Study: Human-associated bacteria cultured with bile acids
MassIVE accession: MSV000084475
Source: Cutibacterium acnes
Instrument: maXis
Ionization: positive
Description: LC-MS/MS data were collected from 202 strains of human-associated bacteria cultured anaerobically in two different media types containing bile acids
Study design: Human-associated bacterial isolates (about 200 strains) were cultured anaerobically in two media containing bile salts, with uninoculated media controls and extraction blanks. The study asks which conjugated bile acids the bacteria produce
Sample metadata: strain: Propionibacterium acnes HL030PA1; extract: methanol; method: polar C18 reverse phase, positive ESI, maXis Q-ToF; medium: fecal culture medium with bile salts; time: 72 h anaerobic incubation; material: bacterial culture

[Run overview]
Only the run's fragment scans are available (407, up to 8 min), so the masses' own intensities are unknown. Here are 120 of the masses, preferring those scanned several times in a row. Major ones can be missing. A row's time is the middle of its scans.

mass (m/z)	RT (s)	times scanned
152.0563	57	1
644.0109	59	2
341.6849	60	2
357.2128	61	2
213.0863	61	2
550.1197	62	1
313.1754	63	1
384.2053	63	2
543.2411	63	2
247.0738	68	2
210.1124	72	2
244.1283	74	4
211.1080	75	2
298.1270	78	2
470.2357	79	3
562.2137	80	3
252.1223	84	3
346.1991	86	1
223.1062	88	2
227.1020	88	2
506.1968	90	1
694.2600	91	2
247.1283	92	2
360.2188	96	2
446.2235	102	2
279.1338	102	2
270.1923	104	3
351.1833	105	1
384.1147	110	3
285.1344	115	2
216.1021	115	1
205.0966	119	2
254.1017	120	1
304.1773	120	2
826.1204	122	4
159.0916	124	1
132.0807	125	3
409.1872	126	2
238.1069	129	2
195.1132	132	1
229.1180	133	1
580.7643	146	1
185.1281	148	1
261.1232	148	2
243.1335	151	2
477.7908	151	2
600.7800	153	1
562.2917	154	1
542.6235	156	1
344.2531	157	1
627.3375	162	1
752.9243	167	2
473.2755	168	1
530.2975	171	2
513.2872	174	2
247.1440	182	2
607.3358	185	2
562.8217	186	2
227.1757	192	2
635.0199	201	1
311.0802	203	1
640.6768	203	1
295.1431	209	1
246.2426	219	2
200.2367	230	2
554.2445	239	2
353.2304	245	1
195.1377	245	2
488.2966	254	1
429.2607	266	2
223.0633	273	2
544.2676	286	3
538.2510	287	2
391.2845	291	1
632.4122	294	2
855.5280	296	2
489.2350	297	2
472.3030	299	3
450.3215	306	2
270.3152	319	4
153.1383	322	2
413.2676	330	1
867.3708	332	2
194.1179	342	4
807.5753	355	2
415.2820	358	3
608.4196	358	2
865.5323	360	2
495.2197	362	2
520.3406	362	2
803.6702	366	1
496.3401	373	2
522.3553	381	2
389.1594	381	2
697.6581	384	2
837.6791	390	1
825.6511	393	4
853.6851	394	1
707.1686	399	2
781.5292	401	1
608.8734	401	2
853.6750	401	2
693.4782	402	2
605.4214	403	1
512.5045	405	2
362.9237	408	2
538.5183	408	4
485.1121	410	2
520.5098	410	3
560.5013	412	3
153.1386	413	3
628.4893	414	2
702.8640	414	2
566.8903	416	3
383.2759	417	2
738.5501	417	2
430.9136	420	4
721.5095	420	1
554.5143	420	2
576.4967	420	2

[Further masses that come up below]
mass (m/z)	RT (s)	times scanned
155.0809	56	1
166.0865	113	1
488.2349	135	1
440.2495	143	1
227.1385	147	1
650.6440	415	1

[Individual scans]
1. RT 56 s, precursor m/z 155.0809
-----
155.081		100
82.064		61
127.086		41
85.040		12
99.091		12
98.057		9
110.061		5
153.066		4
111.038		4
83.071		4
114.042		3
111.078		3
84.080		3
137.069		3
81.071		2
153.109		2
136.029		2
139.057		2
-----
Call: [M+H]+ of C7H10N2O2; probably Cyclo-prolylglycine, O=C1NCC(=O)N2CCCC12 or a near isomer.
Assigned peaks:
- 82.064 C5H8N+
- 84.080 C5H10N+
- 85.040 C3H5N2O+
- 99.091 C5H11N2+
- 110.061 C6H8NO+
- 127.086 C6H11N2O+
- 155.081 C7H11N2O2+ (precursor)

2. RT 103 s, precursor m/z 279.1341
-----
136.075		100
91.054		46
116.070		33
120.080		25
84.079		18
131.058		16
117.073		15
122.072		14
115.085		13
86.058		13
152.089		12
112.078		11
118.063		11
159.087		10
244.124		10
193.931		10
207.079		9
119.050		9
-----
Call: [M+H]+ of C14H18N2O4; a weak lead is tyrosyl-proline, NC(Cc1ccc(O)cc1)C(=O)N1CCCC1C(=O)O or something close to it.
Assigned peaks:
- 91.054 C7H7+
- 116.070 C5H10NO2+
- 120.080 C8H10N+
- 122.072 C8H10O+•
- 136.075 C8H10NO+
Candidates for C14H18N2O4 [M+H]+, with the chance of each:
- tyrosyl-proline, NC(Cc1ccc(O)cc1)C(=O)N1CCCC1C(=O)O 0.10
- something else 0.90

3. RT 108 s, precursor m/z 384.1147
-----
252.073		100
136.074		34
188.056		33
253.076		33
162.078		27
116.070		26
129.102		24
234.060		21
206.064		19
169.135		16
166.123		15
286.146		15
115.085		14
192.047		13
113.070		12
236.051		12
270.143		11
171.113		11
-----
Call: Likely S-N6-succinyladenosine, O=C(O)CC(Nc1ncnc2c1ncn2C1OC(CO)C(O)C1O)C(=O)O (C14H17N5O8, [M+H]+).
Assigned peaks:
- 116.070 C5H10NO2+
- 129.102 C6H13N2O+
- 136.074 C6H8N4+•
- 162.078 C9H10N2O+•
- 166.123 C10H16NO+
- 171.113 C8H15N2O2+
- 234.060 C8H12NO7+
- 236.051 C6H10N3O7+
- 252.073 C9H10N5O4+ (piece *n1cnc2c(NC(CC(=O)O)C(=O)O)ncnc21)
Candidates for C14H17N5O8 [M+H]+, with the chance of each:
- S-N6-succinyladenosine, O=C(O)CC(Nc1ncnc2c1ncn2C1OC(CO)C(O)C1O)C(=O)O 0.82
- something else 0.18

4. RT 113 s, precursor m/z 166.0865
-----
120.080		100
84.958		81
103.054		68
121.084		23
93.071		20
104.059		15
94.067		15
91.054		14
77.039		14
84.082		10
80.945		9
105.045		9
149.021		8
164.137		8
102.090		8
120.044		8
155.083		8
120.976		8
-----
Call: Likely Phenylalanine, NC(Cc1ccccc1)C(=O)O (C9H11NO2, [M+H]+).
Assigned peaks:
- 77.039 C6H5+ phenyl
- 84.082 C5H10N+
- 91.054 C7H7+ benzyl/tropylium
- 93.071 C7H9+ (piece *Cc1ccccc1)
- 103.054 C8H7+
- 120.044 C7H6NO+
- 120.080 C8H10N+ phenylalanine immonium
Candidates for C9H11NO2 [M+H]+, with the chance of each:
- Phenylalanine, NC(Cc1ccccc1)C(=O)O 0.82
- something else 0.18

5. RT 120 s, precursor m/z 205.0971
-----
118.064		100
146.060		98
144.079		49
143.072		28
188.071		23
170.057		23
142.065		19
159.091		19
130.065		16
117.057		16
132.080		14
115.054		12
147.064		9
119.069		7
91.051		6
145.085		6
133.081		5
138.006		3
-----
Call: [M+H]+, C11H12N2O2, c12ccccc1[nH]cc2CC(N)C(=O)O, Tryptophan [level 2].
Assigned peaks:
- 115.054 C9H7+
- 117.057 C8H7N+•
- 118.064 C8H8N+ (piece *c1c[nH]c2ccccc12)
- 130.065 C9H8N+ indolylmethyl (quinolinium)
- 132.080 C9H10N+ (piece *Cc1c[nH]c2ccccc12)
- 142.065 C10H8N+
- 143.072 C10H9N+•
- 146.060 C9H8NO+
- 159.091 C10H11N2+ tryptophan immonium
- 188.071 C11H10NO2+

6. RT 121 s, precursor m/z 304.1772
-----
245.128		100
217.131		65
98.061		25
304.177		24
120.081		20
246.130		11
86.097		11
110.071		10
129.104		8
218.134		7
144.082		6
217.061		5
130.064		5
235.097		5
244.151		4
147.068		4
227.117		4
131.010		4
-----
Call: [M+H]+ of C15H21N5O2; probably N=C(N)NCCCC1NC(=O)C(Cc2ccccc2)NC1=O or a near isomer.
Assigned peaks:
- 86.097 C5H12N+
- 110.071 C5H8N3+
- 120.081 C8H10N+
- 130.064 C9H8N+
- 217.131 C11H15N5+•
- 227.117 C14H15N2O+
- 245.128 C14H17N2O2+
- 304.177 C15H22N5O2+ (precursor)

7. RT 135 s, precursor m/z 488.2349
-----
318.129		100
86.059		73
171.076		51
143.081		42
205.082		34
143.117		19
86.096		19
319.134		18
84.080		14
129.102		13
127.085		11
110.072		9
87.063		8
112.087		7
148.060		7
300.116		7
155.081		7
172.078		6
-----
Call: [M+H]+ of C20H33N5O9; a weak lead is CC(C)CC(NC(=O)CN)C(=O)N1CC(O)CC1C(=O)NCC(=O)NC(CCC(=O)O)C(=O)O or something close to it.
Assigned peaks:
- 84.080 C5H10N+
- 86.059 C4H8NO+
- 86.096 C5H12N+
- 110.072 C5H8N3+
- 112.087 C5H10N3+
- 129.102 C6H13N2O+
- 143.081 C6H11N2O2+
- 148.060 C5H10NO4+
- 155.081 C7H11N2O2+
- 171.076 C7H11N2O3+
- 205.082 C7H13N2O5+
- 318.129 C12H20N3O7+
Candidates for C20H33N5O9 [M+H]+, with the chance of each:
- CC(C)CC(NC(=O)CN)C(=O)N1CC(O)CC1C(=O)NCC(=O)NC(CCC(=O)O)C(=O)O 0.41
- CCC(C)C(NC(=O)CN)C(=O)N1CC(O)CC1C(=O)NCC(=O)NC(CCC(=O)O)C(=O)O (in silico) 0.04
- something else 0.55

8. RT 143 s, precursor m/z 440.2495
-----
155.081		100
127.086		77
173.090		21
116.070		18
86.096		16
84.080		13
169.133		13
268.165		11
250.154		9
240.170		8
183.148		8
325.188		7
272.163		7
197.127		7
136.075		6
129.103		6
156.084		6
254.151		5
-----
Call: [M+H]+ of C20H33N5O6; a weak lead is CC(C)CC(NC(=O)C1CCCN1C(=O)CN)C(=O)NCC(=O)N1CCCC1C(=O)O or something close to it.
Assigned peaks:
- 84.080 C5H10N+
- 86.096 C5H12N+
- 127.086 C6H11N2O+
- 129.103 C6H13N2O+
- 136.075 C8H10NO+
- 155.081 C7H11N2O2+
- 169.133 C9H17N2O+
- 240.170 C12H22N3O2+
- 250.154 C13H20N3O2+
- 268.165 C13H22N3O3+
Candidates for C20H33N5O6 [M+H]+, with the chance of each:
- CC(C)CC(NC(=O)C1CCCN1C(=O)CN)C(=O)NCC(=O)N1CCCC1C(=O)O 0.39
- CCC(C)C(NC(=O)C1CCCN1C(=O)CN)C(=O)NCC(=O)N1CCCC1C(=O)O 0.15
- something else 0.46

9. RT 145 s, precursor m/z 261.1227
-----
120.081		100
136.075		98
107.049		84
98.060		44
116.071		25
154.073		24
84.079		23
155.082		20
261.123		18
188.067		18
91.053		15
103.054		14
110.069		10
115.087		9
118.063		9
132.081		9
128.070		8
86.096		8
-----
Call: [M+H]+ of C14H16N2O3; probably cyclo(tyrosyl-prolyl), O=C1NC(Cc2ccc(O)cc2)C(=O)N2CCCC12 or a near isomer. Class: Carboxylic acids and derivatives.
Assigned peaks:
- 86.096 C5H12N+
- 91.053 C7H7+
- 98.060 C5H8NO+
- 103.054 C8H7+
- 107.049 C7H7O+
- 115.087 C5H11N2O+
- 116.071 C5H10NO2+
- 120.081 C8H10N+
- 128.070 C6H10NO2+
- 132.081 C9H10N+
- 136.075 C8H10NO+
- 154.073 C7H10N2O2+•
- 155.082 C7H11N2O2+
- 261.123 C14H17N2O3+ (precursor)

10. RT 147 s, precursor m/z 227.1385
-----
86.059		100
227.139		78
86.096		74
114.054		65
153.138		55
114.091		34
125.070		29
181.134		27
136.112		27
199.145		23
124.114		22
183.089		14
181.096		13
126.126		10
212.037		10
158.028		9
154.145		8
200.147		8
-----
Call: [M+H]+ of C11H18N2O3. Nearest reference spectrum cyclo(L-Leu-L-4-Hyp), CC(C)CC1NC(=O)C2CC(O)CN2C1=O; the fit is partial, so an isomer is as likely.
Assigned peaks:
- 86.059 C4H8NO+
- 86.096 C5H12N+
- 114.054 C5H8NO2+
- 114.091 C6H12NO+
- 136.112 C9H14N+
- 153.138 C9H17N2+
- 181.134 C10H17N2O+
- 227.139 C11H19N2O3+ (precursor)

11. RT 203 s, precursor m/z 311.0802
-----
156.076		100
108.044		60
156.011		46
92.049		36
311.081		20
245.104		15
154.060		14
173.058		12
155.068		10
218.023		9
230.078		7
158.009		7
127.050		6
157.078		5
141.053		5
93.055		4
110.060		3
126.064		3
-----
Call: Neutral formula C12H14N4O4S ([M+H]+); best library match Sulfadimethoxine, SMILES O=S(=O)(Nc1cc(OC)nc(OC)n1)c1ccc(N)cc1. The spectrum does not separate it from Sulfadoxine (COc1ncnc(NS(=O)(=O)c2ccc(N)cc2)c1OC).
Assigned peaks:
- 92.049 C6H6N+
- 93.055 C3H9O3+
- 108.044 C6H6NO+
- 110.060 C6H8NO+
- 127.050 C5H7N2O2+
- 154.060 C6H8N3O2+
- 156.011 C6H6NO2S+
- 156.076 C6H10N3O2+
- 173.058 C9H7N3O+•
- 218.023 C6H8N3O4S+
- 245.104 C12H13N4O2+
- 311.081 C12H15N4O4S+ (precursor)

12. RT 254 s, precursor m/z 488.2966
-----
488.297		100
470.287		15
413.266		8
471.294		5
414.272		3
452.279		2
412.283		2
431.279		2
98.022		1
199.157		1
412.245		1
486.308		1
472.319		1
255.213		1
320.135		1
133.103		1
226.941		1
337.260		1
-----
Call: [M+Na]+ of C26H43NO6; probably glycocholic acid, CC(CCC(=O)NCC(=O)O)C1CCC2C3C(O)CC4CC(O)CCC4(C)C3CC(O)C12C or a near isomer.
Assigned peaks:
- 98.022 C2H5NNaO2+
- 413.266 C24H38NaO4+
- 431.279 C26H39O5+
- 470.287 C26H41NNaO5+
- 471.294 C26H42NNaO5+•
- 488.297 C26H43NNaO6+ (precursor)
Candidates for C26H43NO6 [M+Na]+, with the chance of each:
- glycocholic acid, CC(CCC(=O)NCC(=O)O)C1CCC2C3C(O)CC4CC(O)CCC4(C)C3CC(O)C12C 0.36
- CC(CCC(=O)NCC(=O)O)C1CCC2C3CC(O)C4CC(O)CCC4(C)C3CC(O)C12C 0.11
- CC(CCC(=O)NCC(=O)O)C1CCC2C3(O)CCC4CC(O)CCC4(C)C3CC(O)C12C 0.05
- something else 0.48

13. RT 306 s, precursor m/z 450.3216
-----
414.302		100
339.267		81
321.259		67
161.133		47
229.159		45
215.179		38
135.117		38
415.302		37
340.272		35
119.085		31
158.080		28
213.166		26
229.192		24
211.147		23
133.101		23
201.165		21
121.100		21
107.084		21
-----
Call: Likely Glycoursodeoxycholic acid, CC(CCC(=O)NCC(=O)O)C1CCC2C3C(O)CC4CC(O)CCC4(C)C3CCC12C (C26H43NO5, [M+H]+). Class: Steroids and steroid derivatives.
Assigned peaks:
- 119.085 C9H11+
- 133.101 C10H13+
- 135.117 C10H15+
- 158.080 C7H12NO3+ (piece *C(C)CCC(=O)NCC(=O)O)
- 201.165 C15H21+
- 211.147 C16H19+
- 215.179 C16H23+
- 229.159 C16H21O+
- 339.267 C24H35O+
- 414.302 C26H40NO3+
Candidates for C26H43NO5 [M+H]+, with the chance of each:
- Glycoursodeoxycholic acid, CC(CCC(=O)NCC(=O)O)C1CCC2C3C(O)CC4CC(O)CCC4(C)C3CCC12C 0.80
- glycodeoxycholic acid, CC(CCC(=O)NCC(=O)O)C1CCC2C3CCC4CC(O)CCC4(C)C3CC(O)C12C 0.03
- something else 0.17

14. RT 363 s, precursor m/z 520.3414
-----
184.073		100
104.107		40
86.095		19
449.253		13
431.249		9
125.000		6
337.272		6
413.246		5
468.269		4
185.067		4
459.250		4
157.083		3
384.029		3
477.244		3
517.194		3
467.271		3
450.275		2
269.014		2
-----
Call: Lipid: LPC 18:2 (C26H50NO7P, [M+H]+).
Assigned peaks:
- 104.107 C5H14NO+
- 125.000 C2H6O4P+
- 184.073 C5H15NO4P+
- 337.272 C21H37O3+

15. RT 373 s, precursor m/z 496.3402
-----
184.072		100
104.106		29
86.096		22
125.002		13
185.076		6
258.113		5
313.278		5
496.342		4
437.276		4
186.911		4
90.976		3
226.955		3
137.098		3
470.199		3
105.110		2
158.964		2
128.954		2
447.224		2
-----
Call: LPC 16:0, C24H50NO7P, [M+H]+; lysophosphatidylcholine by its class-specific fragments.
Assigned peaks:
- 86.096 C5H12N+
- 104.106 C5H14NO+
- 184.072 C5H15NO4P+
- 496.342 C24H51NO7P+ (precursor)

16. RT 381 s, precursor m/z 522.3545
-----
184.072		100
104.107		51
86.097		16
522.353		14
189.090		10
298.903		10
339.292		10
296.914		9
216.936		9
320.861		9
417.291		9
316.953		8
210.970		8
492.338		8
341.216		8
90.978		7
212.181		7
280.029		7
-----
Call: Level 3: LPC 18:1 | C26H52NO7P | [M+H]+. The chain is known only by its carbons and double bonds.
Assigned peaks:
- 86.097 C5H12N+
- 104.107 C5H14NO+
- 184.072 C5H15NO4P+
- 189.090 C12H13O2+
- 522.353 C26H53NO7P+ (precursor)

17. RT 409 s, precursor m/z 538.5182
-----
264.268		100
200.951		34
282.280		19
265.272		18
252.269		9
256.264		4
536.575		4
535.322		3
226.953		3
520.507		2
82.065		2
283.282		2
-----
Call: ceramide; Cer 18:1;O2/16:0; C34H67NO3; [M+H]+. Double-bond positions are not determined.
Assigned peaks:
- 252.269 C17H34N+
- 256.264 C16H34NO+
- 264.268 C18H34N+
- 282.280 C18H36NO+

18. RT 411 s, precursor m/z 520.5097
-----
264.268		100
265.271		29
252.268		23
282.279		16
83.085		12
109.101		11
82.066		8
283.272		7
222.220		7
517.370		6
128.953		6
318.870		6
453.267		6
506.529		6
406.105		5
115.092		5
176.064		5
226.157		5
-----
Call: Comes out with scan 17, and the two masses fit one molecule, C34H67NO3, as [M+H]+ there and [M+H-H2O]+ here. [M+H-H2O]+ of Cer 18:1;O2/16:0, C34H67NO3 (rule-based lipid annotation).
Assigned peaks:
- 83.085 C6H11+
- 109.101 C8H13+
- 252.268 C17H34N+
- 264.268 C18H34N+
- 282.279 C18H36NO+

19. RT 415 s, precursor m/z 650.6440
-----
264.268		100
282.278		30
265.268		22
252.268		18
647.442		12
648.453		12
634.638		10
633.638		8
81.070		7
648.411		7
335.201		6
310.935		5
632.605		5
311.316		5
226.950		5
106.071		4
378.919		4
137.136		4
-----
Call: [M+H]+ of Cer 18:1;O2/24:0, C42H83NO3 (rule-based lipid annotation). Double-bond positions are not determined.
Assigned peaks:
- 81.070 C6H9+
- 252.268 C17H34N+
- 264.268 C18H34N+
- 282.278 C18H36NO+

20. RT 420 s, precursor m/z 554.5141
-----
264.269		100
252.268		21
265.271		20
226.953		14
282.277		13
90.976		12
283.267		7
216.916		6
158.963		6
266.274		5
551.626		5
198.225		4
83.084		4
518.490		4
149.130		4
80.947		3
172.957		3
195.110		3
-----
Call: Tentatively the lipid Cer 34:1;O3 (C34H67NO4, [M+H]+). A better scan would help confirm this.
Assigned peaks:
- 83.084 C6H11+
- 252.268 C17H34N+
- 264.269 C18H34N+
- 518.490 C34H64NO2+

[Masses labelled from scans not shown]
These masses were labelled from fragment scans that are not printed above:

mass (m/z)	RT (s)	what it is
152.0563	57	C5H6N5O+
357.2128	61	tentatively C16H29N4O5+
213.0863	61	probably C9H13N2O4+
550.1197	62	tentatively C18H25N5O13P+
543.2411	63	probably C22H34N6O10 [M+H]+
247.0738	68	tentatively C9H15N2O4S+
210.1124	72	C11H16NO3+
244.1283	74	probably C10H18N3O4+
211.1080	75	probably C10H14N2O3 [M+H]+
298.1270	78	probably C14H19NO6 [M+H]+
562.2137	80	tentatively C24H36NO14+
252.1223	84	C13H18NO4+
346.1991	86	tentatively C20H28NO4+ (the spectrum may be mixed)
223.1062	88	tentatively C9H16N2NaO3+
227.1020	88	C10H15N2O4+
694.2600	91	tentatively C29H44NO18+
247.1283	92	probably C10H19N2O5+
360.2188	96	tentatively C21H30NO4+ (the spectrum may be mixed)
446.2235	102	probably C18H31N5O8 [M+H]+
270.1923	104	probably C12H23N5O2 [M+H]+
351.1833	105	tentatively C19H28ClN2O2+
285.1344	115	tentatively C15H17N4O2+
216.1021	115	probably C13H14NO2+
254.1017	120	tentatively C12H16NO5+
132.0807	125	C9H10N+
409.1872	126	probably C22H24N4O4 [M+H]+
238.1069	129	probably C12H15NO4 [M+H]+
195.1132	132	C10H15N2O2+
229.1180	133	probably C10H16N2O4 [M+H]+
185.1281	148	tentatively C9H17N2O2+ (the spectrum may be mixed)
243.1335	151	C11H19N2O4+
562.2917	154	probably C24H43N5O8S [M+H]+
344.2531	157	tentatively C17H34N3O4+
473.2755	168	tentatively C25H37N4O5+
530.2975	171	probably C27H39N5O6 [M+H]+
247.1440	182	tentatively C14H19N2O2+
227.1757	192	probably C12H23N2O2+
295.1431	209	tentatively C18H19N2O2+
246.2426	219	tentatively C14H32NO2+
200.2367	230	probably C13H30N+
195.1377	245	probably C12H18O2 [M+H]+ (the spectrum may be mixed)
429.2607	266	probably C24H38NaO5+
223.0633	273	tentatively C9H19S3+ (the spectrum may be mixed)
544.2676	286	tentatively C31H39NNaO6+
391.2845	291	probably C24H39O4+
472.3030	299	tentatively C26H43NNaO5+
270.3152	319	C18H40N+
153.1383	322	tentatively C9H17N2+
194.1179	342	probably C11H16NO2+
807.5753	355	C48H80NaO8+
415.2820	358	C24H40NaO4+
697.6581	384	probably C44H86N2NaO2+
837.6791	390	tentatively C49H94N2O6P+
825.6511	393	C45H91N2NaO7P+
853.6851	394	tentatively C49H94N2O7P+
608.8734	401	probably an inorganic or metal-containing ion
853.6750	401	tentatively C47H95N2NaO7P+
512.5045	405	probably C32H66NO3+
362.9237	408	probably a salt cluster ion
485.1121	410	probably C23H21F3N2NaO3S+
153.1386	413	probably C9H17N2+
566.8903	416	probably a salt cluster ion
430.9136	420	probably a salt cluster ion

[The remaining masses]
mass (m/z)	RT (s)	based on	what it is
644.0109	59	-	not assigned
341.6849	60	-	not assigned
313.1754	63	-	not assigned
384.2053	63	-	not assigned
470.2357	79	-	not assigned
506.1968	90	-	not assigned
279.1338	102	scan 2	tentatively tyrosyl-proline or an isomer, C14H18N2O4 [M+H]+
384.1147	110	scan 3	likely S-N6-succinyladenosine, C14H17N5O8 [M+H]+
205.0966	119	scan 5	putatively Tryptophan, C11H12N2O2 [M+H]+
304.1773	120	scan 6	likely N=C(N)NCCCC1NC(=O)C(Cc2ccccc2)NC1=O or an isomer, C15H21N5O2 [M+H]+
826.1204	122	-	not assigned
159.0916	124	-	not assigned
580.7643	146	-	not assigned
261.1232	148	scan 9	likely cyclo(tyrosyl-prolyl) or an isomer, C14H16N2O3 [M+H]+
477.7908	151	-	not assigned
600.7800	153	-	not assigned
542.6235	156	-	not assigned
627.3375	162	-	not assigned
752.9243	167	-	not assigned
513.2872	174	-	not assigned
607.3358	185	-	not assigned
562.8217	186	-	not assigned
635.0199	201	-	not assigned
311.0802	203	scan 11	putatively Sulfadimethoxine or an isomer, C12H14N4O4S [M+H]+, often an added standard
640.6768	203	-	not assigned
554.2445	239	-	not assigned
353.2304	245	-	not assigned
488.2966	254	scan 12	likely glycocholic acid or an isomer, C26H43NO6 [M+Na]+
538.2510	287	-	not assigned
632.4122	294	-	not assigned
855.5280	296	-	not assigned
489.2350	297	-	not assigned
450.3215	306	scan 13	likely Glycoursodeoxycholic acid, C26H43NO5 [M+H]+
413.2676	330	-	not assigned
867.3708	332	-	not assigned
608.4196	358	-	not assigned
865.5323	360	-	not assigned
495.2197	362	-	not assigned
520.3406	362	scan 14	LPC 18:2, C26H50NO7P [M+H]+
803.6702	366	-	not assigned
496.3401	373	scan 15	LPC 16:0, C24H50NO7P [M+H]+
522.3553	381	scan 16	LPC 18:1, C26H52NO7P [M+H]+
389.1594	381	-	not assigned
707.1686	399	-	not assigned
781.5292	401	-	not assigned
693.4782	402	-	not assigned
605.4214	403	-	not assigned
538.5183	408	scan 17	Cer 18:1;O2/16:0, C34H67NO3 [M+H]+
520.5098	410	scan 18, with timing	probably [M+H-H2O]+ of the molecule that gives 538.5183 (Cer 18:1;O2/16:0)
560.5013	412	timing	probably [M+Na]+ of the molecule that gives 538.5183 (Cer 18:1;O2/16:0)
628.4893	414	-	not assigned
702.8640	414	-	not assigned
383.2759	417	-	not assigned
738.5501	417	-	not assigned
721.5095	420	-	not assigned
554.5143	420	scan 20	tentatively Cer 34:1;O3, C34H67NO4 [M+H]+
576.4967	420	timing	probably [M+Na]+ of the molecule that gives 554.5143 (tentatively Cer 34:1;O3)
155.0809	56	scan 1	likely Cyclo-prolylglycine or an isomer, C7H10N2O2 [M+H]+
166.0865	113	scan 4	likely Phenylalanine, C9H11NO2 [M+H]+
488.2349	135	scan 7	tentatively CC(C)CC(NC(=O)CN)C(=O)N1CC(O)CC1C(=O)NCC(=O)NC(CCC(=O)O)C(=O)O or an isomer, C20H33N5O9 [M+H]+
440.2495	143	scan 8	tentatively CC(C)CC(NC(=O)C1CCCN1C(=O)CN)C(=O)NCC(=O)N1CCCC1C(=O)O or an isomer, C20H33N5O6 [M+H]+
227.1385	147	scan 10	tentatively cyclo(L-Leu-L-4-Hyp) or an isomer, C11H18N2O3 [M+H]+
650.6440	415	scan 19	Cer 18:1;O2/24:0, C42H83NO3 [M+H]+

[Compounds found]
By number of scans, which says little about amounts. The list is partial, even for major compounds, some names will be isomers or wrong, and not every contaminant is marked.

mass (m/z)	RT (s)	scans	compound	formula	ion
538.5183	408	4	Cer 18:1;O2/16:0	C34H67NO3	[M+H]+
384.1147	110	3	likely S-N6-succinyladenosine	C14H17N5O8	[M+H]+
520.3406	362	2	LPC 18:2	C26H50NO7P	[M+H]+
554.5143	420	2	tentatively Cer 34:1;O3	C34H67NO4	[M+H]+
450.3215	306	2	likely Glycoursodeoxycholic acid	C26H43NO5	[M+H]+
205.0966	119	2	putatively Tryptophan	C11H12N2O2	[M+H]+
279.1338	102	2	tentatively tyrosyl-proline or an isomer	C14H18N2O4	[M+H]+
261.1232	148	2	likely cyclo(tyrosyl-prolyl) or an isomer	C14H16N2O3	[M+H]+
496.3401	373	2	LPC 16:0	C24H50NO7P	[M+H]+
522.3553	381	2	LPC 18:1	C26H52NO7P	[M+H]+
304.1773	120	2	likely N=C(N)NCCCC1NC(=O)C(Cc2ccccc2)NC1=O or an isomer	C15H21N5O2	[M+H]+
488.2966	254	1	likely glycocholic acid or an isomer	C26H43NO6	[M+Na]+
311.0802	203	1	putatively Sulfadimethoxine or an isomer, often an added standard	C12H14N4O4S	[M+H]+
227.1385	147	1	tentatively cyclo(L-Leu-L-4-Hyp) or an isomer	C11H18N2O3	[M+H]+
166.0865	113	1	likely Phenylalanine	C9H11NO2	[M+H]+
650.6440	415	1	Cer 18:1;O2/24:0	C42H83NO3	[M+H]+
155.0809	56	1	likely Cyclo-prolylglycine or an isomer	C7H10N2O2	[M+H]+
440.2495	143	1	tentatively CC(C)CC(NC(=O)C1CCCN1C(=O)CN)C(=O)NCC(=O)N1CCCC1C(=O)O or an isomer	C20H33N5O6	[M+H]+
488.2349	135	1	tentatively CC(C)CC(NC(=O)CN)C(=O)N1CC(O)CC1C(=O)NCC(=O)NC(CCC(=O)O)C(=O)O or an isomer	C20H33N5O9	[M+H]+